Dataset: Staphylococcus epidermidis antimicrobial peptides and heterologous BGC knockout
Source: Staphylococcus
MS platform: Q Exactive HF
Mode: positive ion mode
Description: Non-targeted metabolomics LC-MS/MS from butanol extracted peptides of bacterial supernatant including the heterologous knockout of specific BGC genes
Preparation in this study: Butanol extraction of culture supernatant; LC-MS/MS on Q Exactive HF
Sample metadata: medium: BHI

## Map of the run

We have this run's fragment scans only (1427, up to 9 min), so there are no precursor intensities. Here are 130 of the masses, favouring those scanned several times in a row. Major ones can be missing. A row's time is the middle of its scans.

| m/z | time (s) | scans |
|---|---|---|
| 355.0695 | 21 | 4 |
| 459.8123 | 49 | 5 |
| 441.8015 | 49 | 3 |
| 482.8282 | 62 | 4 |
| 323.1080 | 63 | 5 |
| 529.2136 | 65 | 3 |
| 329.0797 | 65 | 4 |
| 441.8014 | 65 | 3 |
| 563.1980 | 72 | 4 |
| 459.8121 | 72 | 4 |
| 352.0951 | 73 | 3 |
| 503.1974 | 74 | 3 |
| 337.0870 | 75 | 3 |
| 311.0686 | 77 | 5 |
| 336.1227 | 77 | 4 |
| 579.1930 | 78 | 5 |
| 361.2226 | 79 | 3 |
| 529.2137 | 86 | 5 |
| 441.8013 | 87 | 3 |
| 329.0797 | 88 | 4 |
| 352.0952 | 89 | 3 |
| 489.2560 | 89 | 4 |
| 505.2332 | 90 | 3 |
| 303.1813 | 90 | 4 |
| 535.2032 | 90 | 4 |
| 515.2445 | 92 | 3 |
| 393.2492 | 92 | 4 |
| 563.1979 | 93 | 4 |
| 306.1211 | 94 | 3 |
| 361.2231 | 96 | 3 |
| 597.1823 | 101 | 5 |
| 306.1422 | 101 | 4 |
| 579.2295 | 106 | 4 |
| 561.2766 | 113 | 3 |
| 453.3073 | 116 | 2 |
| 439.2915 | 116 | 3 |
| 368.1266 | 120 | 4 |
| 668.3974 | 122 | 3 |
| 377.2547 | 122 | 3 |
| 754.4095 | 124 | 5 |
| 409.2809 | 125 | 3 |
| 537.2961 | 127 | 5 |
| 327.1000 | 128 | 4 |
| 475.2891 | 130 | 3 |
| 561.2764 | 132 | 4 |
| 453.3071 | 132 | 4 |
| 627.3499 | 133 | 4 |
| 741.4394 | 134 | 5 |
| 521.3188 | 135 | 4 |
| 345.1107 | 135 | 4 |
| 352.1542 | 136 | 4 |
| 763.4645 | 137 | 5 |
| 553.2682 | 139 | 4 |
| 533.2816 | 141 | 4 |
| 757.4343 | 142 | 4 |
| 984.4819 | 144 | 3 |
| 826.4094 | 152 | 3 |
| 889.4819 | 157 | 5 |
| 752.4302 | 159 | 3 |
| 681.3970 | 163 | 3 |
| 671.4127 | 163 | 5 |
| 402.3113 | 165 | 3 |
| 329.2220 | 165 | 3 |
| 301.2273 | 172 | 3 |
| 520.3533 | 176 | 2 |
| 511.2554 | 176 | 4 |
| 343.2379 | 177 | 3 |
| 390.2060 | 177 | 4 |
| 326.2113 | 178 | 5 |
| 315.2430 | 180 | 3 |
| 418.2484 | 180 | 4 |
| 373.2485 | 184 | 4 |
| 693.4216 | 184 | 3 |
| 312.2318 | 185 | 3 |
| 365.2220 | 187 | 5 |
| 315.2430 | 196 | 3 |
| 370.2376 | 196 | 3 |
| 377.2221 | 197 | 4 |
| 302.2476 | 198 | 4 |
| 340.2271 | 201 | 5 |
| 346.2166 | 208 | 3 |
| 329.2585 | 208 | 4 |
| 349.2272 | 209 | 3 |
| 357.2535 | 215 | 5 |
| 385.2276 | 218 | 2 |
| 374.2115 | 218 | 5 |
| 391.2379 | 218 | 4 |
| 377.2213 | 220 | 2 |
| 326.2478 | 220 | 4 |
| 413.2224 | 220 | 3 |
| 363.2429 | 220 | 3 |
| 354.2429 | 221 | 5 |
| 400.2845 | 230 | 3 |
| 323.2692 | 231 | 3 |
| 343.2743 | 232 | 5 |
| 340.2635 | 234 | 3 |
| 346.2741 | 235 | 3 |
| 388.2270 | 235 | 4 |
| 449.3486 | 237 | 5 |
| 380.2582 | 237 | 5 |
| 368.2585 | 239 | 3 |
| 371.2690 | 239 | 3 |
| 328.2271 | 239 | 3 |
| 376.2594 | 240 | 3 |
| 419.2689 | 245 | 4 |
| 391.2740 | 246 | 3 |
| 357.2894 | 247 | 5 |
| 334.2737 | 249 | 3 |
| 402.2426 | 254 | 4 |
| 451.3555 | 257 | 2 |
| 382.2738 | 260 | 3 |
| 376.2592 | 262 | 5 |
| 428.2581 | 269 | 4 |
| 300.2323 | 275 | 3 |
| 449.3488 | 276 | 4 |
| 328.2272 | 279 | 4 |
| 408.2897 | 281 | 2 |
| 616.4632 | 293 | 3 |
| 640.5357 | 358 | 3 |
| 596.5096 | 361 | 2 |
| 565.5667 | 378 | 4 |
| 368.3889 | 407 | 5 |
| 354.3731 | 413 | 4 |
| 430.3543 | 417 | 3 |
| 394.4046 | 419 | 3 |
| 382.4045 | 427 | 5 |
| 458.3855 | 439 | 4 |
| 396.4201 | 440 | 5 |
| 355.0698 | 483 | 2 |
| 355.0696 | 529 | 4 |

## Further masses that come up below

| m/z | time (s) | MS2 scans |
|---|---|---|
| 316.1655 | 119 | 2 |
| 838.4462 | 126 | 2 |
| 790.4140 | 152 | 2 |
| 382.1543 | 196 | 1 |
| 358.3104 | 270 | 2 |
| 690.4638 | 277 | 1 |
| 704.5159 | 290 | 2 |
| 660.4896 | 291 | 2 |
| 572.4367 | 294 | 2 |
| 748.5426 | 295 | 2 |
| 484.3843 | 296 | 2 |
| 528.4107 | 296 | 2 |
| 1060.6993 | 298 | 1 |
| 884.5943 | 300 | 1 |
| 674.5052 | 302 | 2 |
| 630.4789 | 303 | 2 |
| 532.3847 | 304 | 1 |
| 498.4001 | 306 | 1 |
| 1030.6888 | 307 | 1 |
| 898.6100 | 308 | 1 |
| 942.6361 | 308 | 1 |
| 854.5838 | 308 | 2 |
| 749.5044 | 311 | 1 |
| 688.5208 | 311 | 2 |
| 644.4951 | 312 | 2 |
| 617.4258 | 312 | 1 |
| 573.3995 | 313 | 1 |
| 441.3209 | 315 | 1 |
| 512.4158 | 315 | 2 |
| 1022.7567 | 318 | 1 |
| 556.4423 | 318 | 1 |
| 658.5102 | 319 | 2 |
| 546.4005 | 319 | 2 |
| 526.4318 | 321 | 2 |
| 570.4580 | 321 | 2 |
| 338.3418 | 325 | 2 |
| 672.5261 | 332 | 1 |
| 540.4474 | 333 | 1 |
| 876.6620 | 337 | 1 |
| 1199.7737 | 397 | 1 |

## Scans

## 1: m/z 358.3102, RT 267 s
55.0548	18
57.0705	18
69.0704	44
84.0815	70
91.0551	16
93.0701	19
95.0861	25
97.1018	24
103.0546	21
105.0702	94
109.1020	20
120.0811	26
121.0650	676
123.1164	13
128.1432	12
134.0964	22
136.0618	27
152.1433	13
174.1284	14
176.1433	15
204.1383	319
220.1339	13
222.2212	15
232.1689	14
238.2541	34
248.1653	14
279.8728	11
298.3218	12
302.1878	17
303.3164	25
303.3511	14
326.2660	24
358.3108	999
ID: [M+H-H2O]+ of C24H41NO2; a weak lead is N-[2-(4-hydroxyphenyl)ethyl]hexadecanamide, CCCCCCCCCCCCCCCC(=O)NCCc1ccc(O)cc1 or something close to it. Estimated probability 0.50.
Assigned peaks:
69.0704 = C5H9+
84.0815 = C5H10N+
105.0702 = C8H9+
121.0650 = C8H9O+
204.1383 = C13H18NO+
238.2541 = C16H32N+
358.3108 = C24H40NO+ precursor

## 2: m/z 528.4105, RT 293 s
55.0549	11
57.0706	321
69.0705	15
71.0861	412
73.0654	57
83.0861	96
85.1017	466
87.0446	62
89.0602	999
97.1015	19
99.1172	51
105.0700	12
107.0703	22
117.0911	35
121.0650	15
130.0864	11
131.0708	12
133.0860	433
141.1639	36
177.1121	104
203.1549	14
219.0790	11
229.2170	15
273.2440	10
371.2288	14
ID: Likely CCCCCCCCCCOCCOCCOCCOCCOCCOCCOCCOCCO or a close isomer (C26H54O9, [M+NH4]+). Estimated probability 0.71. Likely class: Organooxygen compounds.
Assigned peaks:
57.0706 = C4H9+
71.0861 = C5H11+
73.0654 = C4H9O+
83.0861 = C6H11+
85.1017 = C6H13+
87.0446 = C4H7O2+
89.0602 = C4H9O2+
99.1172 = C7H15+
133.0860 = C6H13O3+
177.1121 = C8H17O4+

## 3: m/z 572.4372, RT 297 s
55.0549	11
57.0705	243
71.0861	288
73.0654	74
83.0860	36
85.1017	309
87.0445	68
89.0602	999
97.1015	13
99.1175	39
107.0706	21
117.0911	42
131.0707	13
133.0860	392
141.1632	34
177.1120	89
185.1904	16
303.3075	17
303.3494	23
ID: [M+NH4]+ of C28H58O10; a weak lead is CCCCCCCCCCOCCOCCOCCOCCOCCOCCOCCOCCOCCO or something close to it. Estimated probability 0.54. Likely class: Organooxygen compounds.
Assigned peaks:
57.0705 = C4H9+
71.0861 = C5H11+
73.0654 = C4H9O+
85.1017 = C6H13+
87.0445 = C4H7O2+
89.0602 = C4H9O2+
117.0911 = C6H13O2+
133.0860 = C6H13O3+
177.1120 = C8H17O4+

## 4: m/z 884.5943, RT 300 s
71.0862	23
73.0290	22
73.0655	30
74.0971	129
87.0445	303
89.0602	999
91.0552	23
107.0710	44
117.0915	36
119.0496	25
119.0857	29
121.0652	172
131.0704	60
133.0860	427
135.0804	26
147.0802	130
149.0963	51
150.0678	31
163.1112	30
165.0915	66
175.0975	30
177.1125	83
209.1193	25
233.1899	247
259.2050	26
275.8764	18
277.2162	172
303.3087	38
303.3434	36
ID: [M+NH4]+ of C44H82O16; best candidate, uncertain: CC(C)(C)CC(C)(C)c1ccc(OCCOCCOCCOCCOCCOCCOCCOCCOCCOCCOCCOCCOCCOCCOCCO)cc1. Estimated probability 0.55.
Assigned peaks:
87.0445 = C4H7O2+
89.0602 = C4H9O2+
107.0710 = C4H11O3+
121.0652 = C8H9O+
131.0704 = C6H11O3+
133.0860 = C6H13O3+
147.0802 = C10H11O+
149.0963 = C10H13O+
165.0915 = C10H13O2+
177.1125 = C8H17O4+
233.1899 = C16H25O+
277.2162 = C18H29O2+
Chance of each structure for C44H82O16 [M+NH4]+:
55% CC(C)(C)CC(C)(C)c1ccc(OCCOCCOCCOCCOCCOCCOCCOCCOCCOCCOCCOCCOCCOCCOCCO)cc1
45% not listed

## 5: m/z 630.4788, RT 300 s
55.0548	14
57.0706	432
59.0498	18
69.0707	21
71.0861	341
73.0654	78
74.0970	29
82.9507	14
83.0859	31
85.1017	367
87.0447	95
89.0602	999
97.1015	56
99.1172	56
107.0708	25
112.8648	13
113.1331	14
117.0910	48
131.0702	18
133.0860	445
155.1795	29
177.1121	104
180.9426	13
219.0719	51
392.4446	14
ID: [M+NH4]+ of C31H64O11; a weak lead is CCCCCCCCCCCOCCOCCOCCOCCOCCOCCOCCOCCOCCOCCO or something close to it. Estimated probability 0.60. Likely class: Organooxygen compounds.
Assigned peaks:
57.0706 = C4H9+
71.0861 = C5H11+
73.0654 = C4H9O+
85.1017 = C6H13+
87.0447 = C4H7O2+
89.0602 = C4H9O2+
97.1015 = C7H13+
99.1172 = C7H15+
117.0910 = C6H13O2+
133.0860 = C6H13O3+
177.1121 = C8H17O4+

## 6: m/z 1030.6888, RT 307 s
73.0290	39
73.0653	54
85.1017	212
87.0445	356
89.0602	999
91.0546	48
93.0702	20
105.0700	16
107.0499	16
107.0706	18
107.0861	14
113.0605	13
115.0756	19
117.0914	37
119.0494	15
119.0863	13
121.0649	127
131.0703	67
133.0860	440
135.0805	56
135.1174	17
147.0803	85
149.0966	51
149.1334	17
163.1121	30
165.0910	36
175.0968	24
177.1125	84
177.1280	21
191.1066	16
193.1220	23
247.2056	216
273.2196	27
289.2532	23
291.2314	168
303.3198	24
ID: Likely CCCCCCCCCc1ccc(OCCOCCOCCOCCOCCOCCOCCOCCOCCOCCOCCOCCOCCOCCOCCOCCOCCOCCO)cc1 (C51H96O19, [M+NH4]+). Estimated probability 0.74.
Assigned peaks:
73.0653 = C4H9O+
85.1017 = C6H13+
87.0445 = C4H7O2+
89.0602 = C4H9O2+
91.0546 = C7H7+ benzyl/tropylium
121.0649 = C8H9O+
131.0703 = C6H11O3+
133.0860 = C6H13O3+
135.0805 = C9H11O+
147.0803 = C10H11O+
149.0966 = C10H13O+
177.1125 = C8H17O4+
247.2056 = C17H27O+
Chance of each structure for C51H96O19 [M+NH4]+:
74% CCCCCCCCCc1ccc(OCCOCCOCCOCCOCCOCCOCCOCCOCCOCCOCCOCCOCCOCCOCCOCCOCCOCCO)cc1
26% not listed

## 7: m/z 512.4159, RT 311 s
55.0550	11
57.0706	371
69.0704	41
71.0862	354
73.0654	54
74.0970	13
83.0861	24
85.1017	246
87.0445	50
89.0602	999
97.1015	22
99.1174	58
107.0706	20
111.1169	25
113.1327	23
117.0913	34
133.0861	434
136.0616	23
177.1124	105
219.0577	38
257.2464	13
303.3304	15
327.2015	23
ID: [M+NH4]+ of C26H54O8; a weak lead is Dodecylheptaglycol, CCCCCCCCCCCCOCCOCCOCCOCCOCCOCCOCCO or something close to it. Estimated probability 0.54. Likely class: Organooxygen compounds.
Assigned peaks:
57.0706 = C4H9+
69.0704 = C5H9+
71.0862 = C5H11+
73.0654 = C4H9O+
85.1017 = C6H13+
87.0445 = C4H7O2+
89.0602 = C4H9O2+
99.1174 = C7H15+
133.0861 = C6H13O3+
177.1124 = C8H17O4+

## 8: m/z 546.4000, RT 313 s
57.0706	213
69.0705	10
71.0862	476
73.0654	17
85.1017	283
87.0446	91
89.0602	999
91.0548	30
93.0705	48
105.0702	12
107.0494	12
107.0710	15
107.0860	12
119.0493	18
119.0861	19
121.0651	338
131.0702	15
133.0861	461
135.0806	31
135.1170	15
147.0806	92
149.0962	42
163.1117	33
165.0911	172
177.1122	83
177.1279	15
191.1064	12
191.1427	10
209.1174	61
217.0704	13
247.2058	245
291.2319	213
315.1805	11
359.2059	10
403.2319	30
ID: [M+NH4]+ of C29H52O8; best candidate, uncertain: CCCCCCCCCc1ccc(OCCOCCOCCOCCOCCOCCOCCO)cc1. Estimated probability 0.54. Likely class: Phenol ethers.
Assigned peaks:
57.0706 = C4H9+
71.0862 = C5H11+
85.1017 = C6H13+
87.0446 = C4H7O2+
93.0705 = C7H9+
121.0651 = C8H9O+
147.0806 = C10H11O+
149.0962 = C10H13O+
165.0911 = C10H13O2+
209.1174 = C12H17O3+
247.2058 = C17H27O+
291.2319 = C19H31O2+
Chance of each structure for C29H52O8 [M+NH4]+:
54% CCCCCCCCCc1ccc(OCCOCCOCCOCCOCCOCCOCCO)cc1
9% CCCCCCC(C)(C)c1ccc(OCCOCCOCCOCCOCCOCCOCCO)cc1
4% CCC(C)CCC(CC)c1ccc(OCCOCCOCCOCCOCCOCCOCCO)cc1
33% not listed

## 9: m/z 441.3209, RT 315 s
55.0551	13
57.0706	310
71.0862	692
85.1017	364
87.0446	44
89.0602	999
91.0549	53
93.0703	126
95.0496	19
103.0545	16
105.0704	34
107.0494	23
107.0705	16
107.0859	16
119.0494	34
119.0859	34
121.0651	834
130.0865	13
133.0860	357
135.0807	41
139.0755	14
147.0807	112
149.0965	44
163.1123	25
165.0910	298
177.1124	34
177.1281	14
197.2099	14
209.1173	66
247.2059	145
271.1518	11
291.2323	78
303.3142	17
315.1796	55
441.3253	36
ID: [M+H]+ of C25H44O6; a weak lead is CCCCCCC(C)(C)c1ccc(OCCOCCOCCOCCOCCO)cc1 or something close to it. Estimated probability 0.51.
Assigned peaks:
57.0706 = C4H9+
71.0862 = C5H11+
85.1017 = C6H13+
87.0446 = C4H7O2+
91.0549 = C7H7+
93.0703 = C7H9+
121.0651 = C8H9O+
135.0807 = C9H11O+
147.0807 = C10H11O+
149.0965 = C10H13O+
165.0910 = C10H13O2+
209.1173 = C12H17O3+
247.2059 = C17H27O+
291.2323 = C19H31O2+
441.3253 = C25H45O6+ precursor
Chance of each structure for C25H44O6 [M+H]+:
18% CCCCCCC(C)(C)c1ccc(OCCOCCOCCOCCOCCO)cc1
13% CCCCCCCCCc1ccc(OCCOCCOCCOCCOCCO)cc1
69% not listed

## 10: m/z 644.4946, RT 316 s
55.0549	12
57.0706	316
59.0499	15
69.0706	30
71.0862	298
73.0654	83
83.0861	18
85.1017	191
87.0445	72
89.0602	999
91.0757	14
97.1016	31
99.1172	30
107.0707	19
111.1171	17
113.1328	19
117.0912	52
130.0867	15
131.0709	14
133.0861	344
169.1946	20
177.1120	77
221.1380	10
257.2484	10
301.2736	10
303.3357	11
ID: [M+NH4]+ of C32H66O11; a weak lead is CCCCCCCCCCCCOCCOCCOCCOCCOCCOCCOCCOCCOCCOCCO or something close to it. Estimated probability 0.54. Likely class: Organooxygen compounds.
Assigned peaks:
57.0706 = C4H9+
71.0862 = C5H11+
73.0654 = C4H9O+
85.1017 = C6H13+
87.0445 = C4H7O2+
89.0602 = C4H9O2+
117.0912 = C6H13O2+
133.0861 = C6H13O3+
177.1120 = C8H17O4+

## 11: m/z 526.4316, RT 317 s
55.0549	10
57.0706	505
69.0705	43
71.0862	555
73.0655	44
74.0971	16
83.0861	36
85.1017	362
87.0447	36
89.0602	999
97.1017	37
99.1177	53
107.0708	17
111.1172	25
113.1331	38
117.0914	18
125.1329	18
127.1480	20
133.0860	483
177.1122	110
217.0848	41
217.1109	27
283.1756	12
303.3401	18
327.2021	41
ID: [M+NH4]+ of C27H56O8; a weak lead is CCCCCCCCCCCCCOCCOCCOCCOCCOCCOCCOCCO or something close to it. Estimated probability 0.69. Likely class: Organooxygen compounds.
Assigned peaks:
57.0706 = C4H9+
69.0705 = C5H9+
71.0862 = C5H11+
73.0655 = C4H9O+
85.1017 = C6H13+
99.1177 = C7H15+
327.2021 = C14H31O8+

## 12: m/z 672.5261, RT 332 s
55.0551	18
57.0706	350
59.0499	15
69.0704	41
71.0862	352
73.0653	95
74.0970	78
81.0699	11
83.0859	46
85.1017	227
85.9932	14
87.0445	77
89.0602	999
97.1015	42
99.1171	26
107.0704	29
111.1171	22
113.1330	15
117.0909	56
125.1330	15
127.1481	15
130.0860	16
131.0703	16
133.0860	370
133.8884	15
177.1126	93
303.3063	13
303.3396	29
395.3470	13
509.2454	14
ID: [M+NH4]+ of C34H70O11; a weak lead is CCCCCCCCCCCCCCOCCOCCOCCOCCOCCOCCOCCOCCOCCOCCO or something close to it. Estimated probability 0.60. Likely class: Organooxygen compounds.
Assigned peaks:
57.0706 = C4H9+
69.0704 = C5H9+
71.0862 = C5H11+
73.0653 = C4H9O+
83.0859 = C6H11+
85.1017 = C6H13+
87.0445 = C4H7O2+
89.0602 = C4H9O2+
97.1015 = C7H13+
117.0909 = C6H13O2+
133.0860 = C6H13O3+
177.1126 = C8H17O4+

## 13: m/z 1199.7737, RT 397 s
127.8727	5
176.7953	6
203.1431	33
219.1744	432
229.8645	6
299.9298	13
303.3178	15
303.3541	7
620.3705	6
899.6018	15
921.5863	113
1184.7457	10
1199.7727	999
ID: C73H108O12, seen as [M+Na]+; assigned to Antioxidant 1010, CC(C)(C)c1cc(CCC(=O)OCC(COC(=O)CCc2cc(C(C)(C)C)c(O)c(C(C)(C)C)c2)(COC(=O)CCc2cc(C(C)(C)C)c(O)c(C(C)(C)C)c2)COC(=O)CCc2cc(C(C)(C)C)c(O)c(C(C)(C)C)c2)cc(C(C)(C)C)c1O. Estimated probability 0.92.
Assigned peaks:
203.1431 = C14H19O+
219.1744 = C15H23O+
921.5863 = C56H82NaO9+
1199.7727 = C73H108NaO12+ precursor
Chance of each structure for C73H108O12 [M+Na]+:
92% Antioxidant 1010, CC(C)(C)c1cc(CCC(=O)OCC(COC(=O)CCc2cc(C(C)(C)C)c(O)c(C(C)(C)C)c2)(COC(=O)CCc2cc(C(C)(C)C)c(O)c(C(C)(C)C)c2)COC(=O)CCc2cc(C(C)(C)C)c(O)c(C(C)(C)C)c2)cc(C(C)(C)C)c1O
8% not listed

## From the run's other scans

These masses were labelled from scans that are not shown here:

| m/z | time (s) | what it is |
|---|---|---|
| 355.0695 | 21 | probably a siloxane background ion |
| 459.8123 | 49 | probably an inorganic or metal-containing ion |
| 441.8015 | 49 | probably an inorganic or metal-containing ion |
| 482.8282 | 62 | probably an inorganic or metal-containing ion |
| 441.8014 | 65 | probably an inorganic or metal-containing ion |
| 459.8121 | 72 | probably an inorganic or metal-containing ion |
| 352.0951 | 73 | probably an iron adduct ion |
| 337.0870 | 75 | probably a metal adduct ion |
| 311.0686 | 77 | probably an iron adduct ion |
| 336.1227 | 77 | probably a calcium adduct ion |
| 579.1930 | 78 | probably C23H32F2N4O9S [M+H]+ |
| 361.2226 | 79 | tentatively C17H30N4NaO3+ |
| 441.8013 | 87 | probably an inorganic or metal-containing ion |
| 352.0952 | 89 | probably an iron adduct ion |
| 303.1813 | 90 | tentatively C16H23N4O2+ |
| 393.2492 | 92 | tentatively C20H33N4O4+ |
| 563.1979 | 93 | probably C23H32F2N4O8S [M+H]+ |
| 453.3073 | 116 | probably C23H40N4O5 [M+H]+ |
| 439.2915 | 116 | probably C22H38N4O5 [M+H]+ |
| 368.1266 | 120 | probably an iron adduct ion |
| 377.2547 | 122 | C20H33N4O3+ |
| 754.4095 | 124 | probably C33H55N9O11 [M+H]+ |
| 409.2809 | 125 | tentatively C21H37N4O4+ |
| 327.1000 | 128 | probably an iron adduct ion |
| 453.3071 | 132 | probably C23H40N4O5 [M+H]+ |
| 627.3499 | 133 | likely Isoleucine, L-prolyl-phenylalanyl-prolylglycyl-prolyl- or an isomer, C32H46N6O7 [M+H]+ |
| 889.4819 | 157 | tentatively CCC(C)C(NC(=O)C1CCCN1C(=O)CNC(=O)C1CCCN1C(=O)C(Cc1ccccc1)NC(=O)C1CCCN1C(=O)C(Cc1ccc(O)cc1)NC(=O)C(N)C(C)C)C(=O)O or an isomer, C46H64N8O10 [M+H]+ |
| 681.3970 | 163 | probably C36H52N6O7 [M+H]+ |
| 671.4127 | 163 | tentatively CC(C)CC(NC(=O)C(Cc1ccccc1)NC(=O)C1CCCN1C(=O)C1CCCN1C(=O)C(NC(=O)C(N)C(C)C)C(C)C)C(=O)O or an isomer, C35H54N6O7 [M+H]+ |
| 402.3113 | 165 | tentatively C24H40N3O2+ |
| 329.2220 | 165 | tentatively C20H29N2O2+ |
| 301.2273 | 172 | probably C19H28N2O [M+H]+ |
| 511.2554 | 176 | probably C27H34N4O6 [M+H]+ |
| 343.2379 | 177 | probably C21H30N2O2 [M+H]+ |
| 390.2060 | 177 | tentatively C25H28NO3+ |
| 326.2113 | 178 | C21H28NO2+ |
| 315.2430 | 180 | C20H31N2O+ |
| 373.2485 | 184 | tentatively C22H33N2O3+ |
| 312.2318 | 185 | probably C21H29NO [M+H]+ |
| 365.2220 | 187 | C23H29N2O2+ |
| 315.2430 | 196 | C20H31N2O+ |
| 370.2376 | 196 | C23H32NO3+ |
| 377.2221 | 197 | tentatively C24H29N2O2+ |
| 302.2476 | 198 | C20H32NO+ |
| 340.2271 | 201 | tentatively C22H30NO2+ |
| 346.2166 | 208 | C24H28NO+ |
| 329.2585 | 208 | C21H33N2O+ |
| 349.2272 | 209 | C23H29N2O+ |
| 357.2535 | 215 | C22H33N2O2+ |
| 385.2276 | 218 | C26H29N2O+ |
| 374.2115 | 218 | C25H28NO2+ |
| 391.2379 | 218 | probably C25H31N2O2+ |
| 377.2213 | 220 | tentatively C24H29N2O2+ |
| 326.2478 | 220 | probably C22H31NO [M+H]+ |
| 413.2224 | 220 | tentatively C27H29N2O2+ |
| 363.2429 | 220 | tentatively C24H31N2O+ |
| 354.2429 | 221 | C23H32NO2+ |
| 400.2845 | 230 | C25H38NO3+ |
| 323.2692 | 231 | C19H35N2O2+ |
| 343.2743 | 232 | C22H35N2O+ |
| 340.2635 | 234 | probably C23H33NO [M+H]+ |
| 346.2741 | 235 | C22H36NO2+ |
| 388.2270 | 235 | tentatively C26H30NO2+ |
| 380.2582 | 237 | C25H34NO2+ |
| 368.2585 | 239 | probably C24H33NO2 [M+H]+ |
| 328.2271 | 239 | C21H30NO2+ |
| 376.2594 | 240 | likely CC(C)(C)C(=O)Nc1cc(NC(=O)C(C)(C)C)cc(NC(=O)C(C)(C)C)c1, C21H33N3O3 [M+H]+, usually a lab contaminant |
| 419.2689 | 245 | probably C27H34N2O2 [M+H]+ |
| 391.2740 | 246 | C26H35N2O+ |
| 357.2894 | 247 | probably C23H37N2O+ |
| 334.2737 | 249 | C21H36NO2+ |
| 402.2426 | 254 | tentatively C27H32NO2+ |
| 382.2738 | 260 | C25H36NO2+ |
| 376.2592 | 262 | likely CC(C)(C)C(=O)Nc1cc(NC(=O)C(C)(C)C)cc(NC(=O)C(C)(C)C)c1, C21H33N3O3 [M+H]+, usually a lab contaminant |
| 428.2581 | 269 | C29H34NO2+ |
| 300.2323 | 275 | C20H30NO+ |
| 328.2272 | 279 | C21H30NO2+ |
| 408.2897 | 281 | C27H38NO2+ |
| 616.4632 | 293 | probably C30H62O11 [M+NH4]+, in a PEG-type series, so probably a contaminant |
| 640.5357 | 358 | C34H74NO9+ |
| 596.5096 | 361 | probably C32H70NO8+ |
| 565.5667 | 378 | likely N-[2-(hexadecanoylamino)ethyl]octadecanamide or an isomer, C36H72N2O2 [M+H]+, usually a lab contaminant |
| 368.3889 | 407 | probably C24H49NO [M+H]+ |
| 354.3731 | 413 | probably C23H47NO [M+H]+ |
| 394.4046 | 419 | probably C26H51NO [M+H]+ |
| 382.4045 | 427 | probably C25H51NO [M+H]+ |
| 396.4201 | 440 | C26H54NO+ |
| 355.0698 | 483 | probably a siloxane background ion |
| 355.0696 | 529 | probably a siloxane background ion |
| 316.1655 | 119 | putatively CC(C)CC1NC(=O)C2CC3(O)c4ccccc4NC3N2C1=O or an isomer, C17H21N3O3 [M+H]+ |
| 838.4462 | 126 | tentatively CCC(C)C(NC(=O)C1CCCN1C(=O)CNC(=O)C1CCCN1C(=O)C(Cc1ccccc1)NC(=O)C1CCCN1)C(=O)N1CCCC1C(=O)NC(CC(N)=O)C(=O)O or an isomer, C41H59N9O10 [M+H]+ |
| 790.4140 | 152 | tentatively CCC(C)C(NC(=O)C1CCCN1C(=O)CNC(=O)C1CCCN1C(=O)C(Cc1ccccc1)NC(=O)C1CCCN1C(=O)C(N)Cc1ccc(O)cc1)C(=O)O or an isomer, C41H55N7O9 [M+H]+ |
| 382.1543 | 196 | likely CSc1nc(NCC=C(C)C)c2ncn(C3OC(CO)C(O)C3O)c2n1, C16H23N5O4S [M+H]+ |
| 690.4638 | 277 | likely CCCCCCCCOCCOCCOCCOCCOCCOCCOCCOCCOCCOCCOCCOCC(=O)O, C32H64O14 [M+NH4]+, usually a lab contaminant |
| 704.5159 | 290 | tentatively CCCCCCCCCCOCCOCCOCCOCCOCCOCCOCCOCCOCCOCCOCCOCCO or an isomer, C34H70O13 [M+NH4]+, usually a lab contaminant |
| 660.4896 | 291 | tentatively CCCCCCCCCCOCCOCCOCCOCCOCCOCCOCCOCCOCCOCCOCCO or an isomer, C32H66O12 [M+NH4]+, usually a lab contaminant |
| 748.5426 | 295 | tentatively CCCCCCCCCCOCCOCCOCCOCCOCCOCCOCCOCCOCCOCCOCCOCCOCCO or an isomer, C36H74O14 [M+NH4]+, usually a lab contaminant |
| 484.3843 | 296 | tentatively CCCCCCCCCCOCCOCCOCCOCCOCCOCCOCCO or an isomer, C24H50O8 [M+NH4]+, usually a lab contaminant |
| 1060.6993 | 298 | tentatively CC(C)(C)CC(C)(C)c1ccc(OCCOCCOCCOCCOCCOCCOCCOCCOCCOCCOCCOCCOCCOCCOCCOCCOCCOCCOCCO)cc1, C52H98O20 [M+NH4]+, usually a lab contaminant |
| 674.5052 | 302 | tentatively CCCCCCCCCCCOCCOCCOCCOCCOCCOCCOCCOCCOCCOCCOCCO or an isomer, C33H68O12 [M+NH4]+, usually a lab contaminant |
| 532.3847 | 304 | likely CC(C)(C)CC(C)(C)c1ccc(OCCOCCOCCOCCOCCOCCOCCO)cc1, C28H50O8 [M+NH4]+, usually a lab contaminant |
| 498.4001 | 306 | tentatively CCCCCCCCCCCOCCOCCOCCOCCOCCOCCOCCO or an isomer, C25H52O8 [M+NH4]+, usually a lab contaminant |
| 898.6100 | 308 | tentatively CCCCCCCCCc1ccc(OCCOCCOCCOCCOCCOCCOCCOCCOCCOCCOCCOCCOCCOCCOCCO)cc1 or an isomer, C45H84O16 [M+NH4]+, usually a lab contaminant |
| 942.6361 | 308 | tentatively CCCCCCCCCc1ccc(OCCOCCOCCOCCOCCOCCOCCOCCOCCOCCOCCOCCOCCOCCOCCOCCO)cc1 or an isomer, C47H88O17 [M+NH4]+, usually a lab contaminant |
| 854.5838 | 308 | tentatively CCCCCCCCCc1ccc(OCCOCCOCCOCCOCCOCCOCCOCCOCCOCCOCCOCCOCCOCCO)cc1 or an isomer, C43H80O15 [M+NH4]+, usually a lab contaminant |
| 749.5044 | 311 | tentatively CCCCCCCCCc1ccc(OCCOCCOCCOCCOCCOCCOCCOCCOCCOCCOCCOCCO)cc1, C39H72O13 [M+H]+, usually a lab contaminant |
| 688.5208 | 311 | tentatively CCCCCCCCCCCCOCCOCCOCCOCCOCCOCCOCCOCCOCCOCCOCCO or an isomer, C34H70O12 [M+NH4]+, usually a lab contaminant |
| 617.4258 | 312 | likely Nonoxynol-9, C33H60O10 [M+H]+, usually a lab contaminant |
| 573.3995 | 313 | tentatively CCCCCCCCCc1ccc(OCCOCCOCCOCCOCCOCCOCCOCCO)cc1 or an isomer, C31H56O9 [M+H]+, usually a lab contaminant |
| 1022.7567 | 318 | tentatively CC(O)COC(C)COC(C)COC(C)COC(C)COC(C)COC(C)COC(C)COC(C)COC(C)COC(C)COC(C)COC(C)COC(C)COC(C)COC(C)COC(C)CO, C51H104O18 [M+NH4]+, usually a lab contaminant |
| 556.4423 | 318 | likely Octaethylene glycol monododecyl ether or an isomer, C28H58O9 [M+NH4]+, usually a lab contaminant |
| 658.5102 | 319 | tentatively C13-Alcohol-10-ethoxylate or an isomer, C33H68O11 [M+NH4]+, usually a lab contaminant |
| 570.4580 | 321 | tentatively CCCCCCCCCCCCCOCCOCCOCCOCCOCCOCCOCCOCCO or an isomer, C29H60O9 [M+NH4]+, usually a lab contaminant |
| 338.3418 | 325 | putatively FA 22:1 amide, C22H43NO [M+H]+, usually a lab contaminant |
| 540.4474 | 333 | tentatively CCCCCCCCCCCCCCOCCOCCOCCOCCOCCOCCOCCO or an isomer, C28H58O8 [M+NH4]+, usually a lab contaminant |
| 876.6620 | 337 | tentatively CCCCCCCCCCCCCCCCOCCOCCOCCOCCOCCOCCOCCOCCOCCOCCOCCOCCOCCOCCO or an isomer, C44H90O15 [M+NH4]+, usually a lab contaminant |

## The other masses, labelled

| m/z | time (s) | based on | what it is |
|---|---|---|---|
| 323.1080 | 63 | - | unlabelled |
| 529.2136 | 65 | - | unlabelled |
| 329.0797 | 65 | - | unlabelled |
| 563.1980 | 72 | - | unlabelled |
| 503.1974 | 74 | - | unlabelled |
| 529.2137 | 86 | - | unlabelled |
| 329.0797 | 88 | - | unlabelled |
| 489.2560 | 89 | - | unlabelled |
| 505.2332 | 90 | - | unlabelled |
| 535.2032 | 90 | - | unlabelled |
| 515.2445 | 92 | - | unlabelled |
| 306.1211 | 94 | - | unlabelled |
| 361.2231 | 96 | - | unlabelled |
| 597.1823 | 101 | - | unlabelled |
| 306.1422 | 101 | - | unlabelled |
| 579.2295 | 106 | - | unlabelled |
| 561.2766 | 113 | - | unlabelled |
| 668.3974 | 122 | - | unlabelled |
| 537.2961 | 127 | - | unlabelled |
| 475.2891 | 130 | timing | probably [M+Na]+ of the molecule that gives 453.3071 (C23H40N4O5) |
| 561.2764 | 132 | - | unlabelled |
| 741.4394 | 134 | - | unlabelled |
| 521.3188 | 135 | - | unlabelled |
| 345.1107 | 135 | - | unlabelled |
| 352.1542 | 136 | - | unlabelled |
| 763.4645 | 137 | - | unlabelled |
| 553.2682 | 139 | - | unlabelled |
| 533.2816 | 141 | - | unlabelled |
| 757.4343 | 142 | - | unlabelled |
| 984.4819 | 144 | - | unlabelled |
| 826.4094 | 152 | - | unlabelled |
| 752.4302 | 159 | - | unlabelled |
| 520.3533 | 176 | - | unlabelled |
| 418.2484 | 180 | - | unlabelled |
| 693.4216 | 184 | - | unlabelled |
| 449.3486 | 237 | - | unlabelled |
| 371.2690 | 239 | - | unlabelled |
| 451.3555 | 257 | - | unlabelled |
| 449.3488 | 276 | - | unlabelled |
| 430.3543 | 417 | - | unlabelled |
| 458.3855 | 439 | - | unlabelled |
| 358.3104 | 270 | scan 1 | tentatively N-[2-(4-hydroxyphenyl)ethyl]hexadecanamide or an isomer, C24H41NO2 [M+H-H2O]+ |
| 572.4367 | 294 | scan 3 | tentatively CCCCCCCCCCOCCOCCOCCOCCOCCOCCOCCOCCOCCO or an isomer, C28H58O10 [M+NH4]+, usually a lab contaminant |
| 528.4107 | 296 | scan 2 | likely CCCCCCCCCCOCCOCCOCCOCCOCCOCCOCCOCCO or an isomer, C26H54O9 [M+NH4]+, usually a lab contaminant |
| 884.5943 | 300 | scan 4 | tentatively CC(C)(C)CC(C)(C)c1ccc(OCCOCCOCCOCCOCCOCCOCCOCCOCCOCCOCCOCCOCCOCCOCCO)cc1, C44H82O16 [M+NH4]+, usually a lab contaminant |
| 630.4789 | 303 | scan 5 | tentatively CCCCCCCCCCCOCCOCCOCCOCCOCCOCCOCCOCCOCCOCCO or an isomer, C31H64O11 [M+NH4]+, usually a lab contaminant |
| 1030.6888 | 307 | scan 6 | likely CCCCCCCCCc1ccc(OCCOCCOCCOCCOCCOCCOCCOCCOCCOCCOCCOCCOCCOCCOCCOCCOCCOCCO)cc1, C51H96O19 [M+NH4]+, usually a lab contaminant |
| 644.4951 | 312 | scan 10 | tentatively CCCCCCCCCCCCOCCOCCOCCOCCOCCOCCOCCOCCOCCOCCO or an isomer, C32H66O11 [M+NH4]+, usually a lab contaminant |
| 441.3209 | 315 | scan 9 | tentatively CCCCCCC(C)(C)c1ccc(OCCOCCOCCOCCOCCO)cc1 or an isomer, C25H44O6 [M+H]+, usually a lab contaminant |
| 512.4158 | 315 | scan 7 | tentatively Dodecylheptaglycol or an isomer, C26H54O8 [M+NH4]+, usually a lab contaminant |
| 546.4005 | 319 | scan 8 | tentatively CCCCCCCCCc1ccc(OCCOCCOCCOCCOCCOCCOCCO)cc1, C29H52O8 [M+NH4]+, usually a lab contaminant |
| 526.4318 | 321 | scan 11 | tentatively CCCCCCCCCCCCCOCCOCCOCCOCCOCCOCCOCCO or an isomer, C27H56O8 [M+NH4]+, usually a lab contaminant |
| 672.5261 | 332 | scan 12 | tentatively CCCCCCCCCCCCCCOCCOCCOCCOCCOCCOCCOCCOCCOCCOCCO or an isomer, C34H70O11 [M+NH4]+, usually a lab contaminant |
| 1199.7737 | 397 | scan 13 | Antioxidant 1010, C73H108O12 [M+Na]+, usually a lab contaminant |

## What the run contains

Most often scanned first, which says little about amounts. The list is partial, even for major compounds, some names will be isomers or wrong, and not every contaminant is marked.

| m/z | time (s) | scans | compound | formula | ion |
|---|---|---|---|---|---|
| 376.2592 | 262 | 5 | likely CC(C)(C)C(=O)Nc1cc(NC(=O)C(C)(C)C)cc(NC(=O)C(C)(C)C)c1, usually a lab contaminant | C21H33N3O3 | [M+H]+ |
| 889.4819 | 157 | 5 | tentatively CCC(C)C(NC(=O)C1CCCN1C(=O)CNC(=O)C1CCCN1C(=O)C(Cc1ccccc1)NC(=O)C1CCCN1C(=O)C(Cc1ccc(O)cc1)NC(=O)C(N)C(C)C)C(=O)O or an isomer | C46H64N8O10 | [M+H]+ |
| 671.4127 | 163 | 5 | tentatively CC(C)CC(NC(=O)C(Cc1ccccc1)NC(=O)C1CCCN1C(=O)C1CCCN1C(=O)C(NC(=O)C(N)C(C)C)C(C)C)C(=O)O or an isomer | C35H54N6O7 | [M+H]+ |
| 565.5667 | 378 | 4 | likely N-[2-(hexadecanoylamino)ethyl]octadecanamide or an isomer, usually a lab contaminant | C36H72N2O2 | [M+H]+ |
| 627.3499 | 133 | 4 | likely Isoleucine, L-prolyl-phenylalanyl-prolylglycyl-prolyl- or an isomer | C32H46N6O7 | [M+H]+ |
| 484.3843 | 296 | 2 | tentatively CCCCCCCCCCOCCOCCOCCOCCOCCOCCOCCO or an isomer, usually a lab contaminant | C24H50O8 | [M+NH4]+ |
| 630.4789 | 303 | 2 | tentatively CCCCCCCCCCCOCCOCCOCCOCCOCCOCCOCCOCCOCCOCCO or an isomer, usually a lab contaminant | C31H64O11 | [M+NH4]+ |
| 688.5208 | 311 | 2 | tentatively CCCCCCCCCCCCOCCOCCOCCOCCOCCOCCOCCOCCOCCOCCOCCO or an isomer, usually a lab contaminant | C34H70O12 | [M+NH4]+ |
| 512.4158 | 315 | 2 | tentatively Dodecylheptaglycol or an isomer, usually a lab contaminant | C26H54O8 | [M+NH4]+ |
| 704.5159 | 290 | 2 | tentatively CCCCCCCCCCOCCOCCOCCOCCOCCOCCOCCOCCOCCOCCOCCOCCO or an isomer, usually a lab contaminant | C34H70O13 | [M+NH4]+ |
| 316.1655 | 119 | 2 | putatively CC(C)CC1NC(=O)C2CC3(O)c4ccccc4NC3N2C1=O or an isomer | C17H21N3O3 | [M+H]+ |
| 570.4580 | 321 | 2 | tentatively CCCCCCCCCCCCCOCCOCCOCCOCCOCCOCCOCCOCCO or an isomer, usually a lab contaminant | C29H60O9 | [M+NH4]+ |
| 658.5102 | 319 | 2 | tentatively C13-Alcohol-10-ethoxylate or an isomer, usually a lab contaminant | C33H68O11 | [M+NH4]+ |
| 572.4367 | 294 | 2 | tentatively CCCCCCCCCCOCCOCCOCCOCCOCCOCCOCCOCCOCCO or an isomer, usually a lab contaminant | C28H58O10 | [M+NH4]+ |
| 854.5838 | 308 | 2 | tentatively CCCCCCCCCc1ccc(OCCOCCOCCOCCOCCOCCOCCOCCOCCOCCOCCOCCOCCOCCO)cc1 or an isomer, usually a lab contaminant | C43H80O15 | [M+NH4]+ |
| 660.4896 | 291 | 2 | tentatively CCCCCCCCCCOCCOCCOCCOCCOCCOCCOCCOCCOCCOCCOCCO or an isomer, usually a lab contaminant | C32H66O12 | [M+NH4]+ |
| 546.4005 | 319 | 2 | tentatively CCCCCCCCCc1ccc(OCCOCCOCCOCCOCCOCCOCCO)cc1, usually a lab contaminant | C29H52O8 | [M+NH4]+ |
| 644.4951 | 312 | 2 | tentatively CCCCCCCCCCCCOCCOCCOCCOCCOCCOCCOCCOCCOCCOCCO or an isomer, usually a lab contaminant | C32H66O11 | [M+NH4]+ |
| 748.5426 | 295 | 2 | tentatively CCCCCCCCCCOCCOCCOCCOCCOCCOCCOCCOCCOCCOCCOCCOCCOCCO or an isomer, usually a lab contaminant | C36H74O14 | [M+NH4]+ |
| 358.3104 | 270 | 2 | tentatively N-[2-(4-hydroxyphenyl)ethyl]hexadecanamide or an isomer | C24H41NO2 | [M+H-H2O]+ |
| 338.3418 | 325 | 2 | putatively FA 22:1 amide, usually a lab contaminant | C22H43NO | [M+H]+ |
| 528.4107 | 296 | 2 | likely CCCCCCCCCCOCCOCCOCCOCCOCCOCCOCCOCCO or an isomer, usually a lab contaminant | C26H54O9 | [M+NH4]+ |
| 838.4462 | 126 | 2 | tentatively CCC(C)C(NC(=O)C1CCCN1C(=O)CNC(=O)C1CCCN1C(=O)C(Cc1ccccc1)NC(=O)C1CCCN1)C(=O)N1CCCC1C(=O)NC(CC(N)=O)C(=O)O or an isomer | C41H59N9O10 | [M+H]+ |
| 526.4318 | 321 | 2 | tentatively CCCCCCCCCCCCCOCCOCCOCCOCCOCCOCCOCCO or an isomer, usually a lab contaminant | C27H56O8 | [M+NH4]+ |
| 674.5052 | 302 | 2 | tentatively CCCCCCCCCCCOCCOCCOCCOCCOCCOCCOCCOCCOCCOCCOCCO or an isomer, usually a lab contaminant | C33H68O12 | [M+NH4]+ |
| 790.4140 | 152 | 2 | tentatively CCC(C)C(NC(=O)C1CCCN1C(=O)CNC(=O)C1CCCN1C(=O)C(Cc1ccccc1)NC(=O)C1CCCN1C(=O)C(N)Cc1ccc(O)cc1)C(=O)O or an isomer | C41H55N7O9 | [M+H]+ |
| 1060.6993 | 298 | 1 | tentatively CC(C)(C)CC(C)(C)c1ccc(OCCOCCOCCOCCOCCOCCOCCOCCOCCOCCOCCOCCOCCOCCOCCOCCOCCOCCOCCO)cc1, usually a lab contaminant | C52H98O20 | [M+NH4]+ |
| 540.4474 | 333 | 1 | tentatively CCCCCCCCCCCCCCOCCOCCOCCOCCOCCOCCOCCO or an isomer, usually a lab contaminant | C28H58O8 | [M+NH4]+ |
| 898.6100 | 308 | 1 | tentatively CCCCCCCCCc1ccc(OCCOCCOCCOCCOCCOCCOCCOCCOCCOCCOCCOCCOCCOCCOCCO)cc1 or an isomer, usually a lab contaminant | C45H84O16 | [M+NH4]+ |
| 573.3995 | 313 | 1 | tentatively CCCCCCCCCc1ccc(OCCOCCOCCOCCOCCOCCOCCOCCO)cc1 or an isomer, usually a lab contaminant | C31H56O9 | [M+H]+ |
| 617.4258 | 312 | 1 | likely Nonoxynol-9, usually a lab contaminant | C33H60O10 | [M+H]+ |
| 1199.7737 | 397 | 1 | Antioxidant 1010, usually a lab contaminant | C73H108O12 | [M+Na]+ |
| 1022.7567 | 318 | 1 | tentatively CC(O)COC(C)COC(C)COC(C)COC(C)COC(C)COC(C)COC(C)COC(C)COC(C)COC(C)COC(C)COC(C)COC(C)COC(C)COC(C)COC(C)CO, usually a lab contaminant | C51H104O18 | [M+NH4]+ |
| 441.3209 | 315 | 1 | tentatively CCCCCCC(C)(C)c1ccc(OCCOCCOCCOCCOCCO)cc1 or an isomer, usually a lab contaminant | C25H44O6 | [M+H]+ |
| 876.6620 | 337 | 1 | tentatively CCCCCCCCCCCCCCCCOCCOCCOCCOCCOCCOCCOCCOCCOCCOCCOCCOCCOCCOCCO or an isomer, usually a lab contaminant | C44H90O15 | [M+NH4]+ |
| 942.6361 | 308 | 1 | tentatively CCCCCCCCCc1ccc(OCCOCCOCCOCCOCCOCCOCCOCCOCCOCCOCCOCCOCCOCCOCCOCCO)cc1 or an isomer, usually a lab contaminant | C47H88O17 | [M+NH4]+ |
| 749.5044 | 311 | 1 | tentatively CCCCCCCCCc1ccc(OCCOCCOCCOCCOCCOCCOCCOCCOCCOCCOCCOCCO)cc1, usually a lab contaminant | C39H72O13 | [M+H]+ |
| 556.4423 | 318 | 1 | likely Octaethylene glycol monododecyl ether or an isomer, usually a lab contaminant | C28H58O9 | [M+NH4]+ |
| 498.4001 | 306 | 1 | tentatively CCCCCCCCCCCOCCOCCOCCOCCOCCOCCOCCO or an isomer, usually a lab contaminant | C25H52O8 | [M+NH4]+ |
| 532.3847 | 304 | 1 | likely CC(C)(C)CC(C)(C)c1ccc(OCCOCCOCCOCCOCCOCCOCCO)cc1, usually a lab contaminant | C28H50O8 | [M+NH4]+ |
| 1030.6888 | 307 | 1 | likely CCCCCCCCCc1ccc(OCCOCCOCCOCCOCCOCCOCCOCCOCCOCCOCCOCCOCCOCCOCCOCCOCCOCCO)cc1, usually a lab contaminant | C51H96O19 | [M+NH4]+ |
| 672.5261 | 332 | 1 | tentatively CCCCCCCCCCCCCCOCCOCCOCCOCCOCCOCCOCCOCCOCCOCCO or an isomer, usually a lab contaminant | C34H70O11 | [M+NH4]+ |
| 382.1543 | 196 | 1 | likely CSc1nc(NCC=C(C)C)c2ncn(C3OC(CO)C(O)C3O)c2n1 | C16H23N5O4S | [M+H]+ |
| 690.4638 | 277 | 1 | likely CCCCCCCCOCCOCCOCCOCCOCCOCCOCCOCCOCCOCCOCCOCC(=O)O, usually a lab contaminant | C32H64O14 | [M+NH4]+ |
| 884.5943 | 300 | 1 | tentatively CC(C)(C)CC(C)(C)c1ccc(OCCOCCOCCOCCOCCOCCOCCOCCOCCOCCOCCOCCOCCOCCOCCO)cc1, usually a lab contaminant | C44H82O16 | [M+NH4]+ |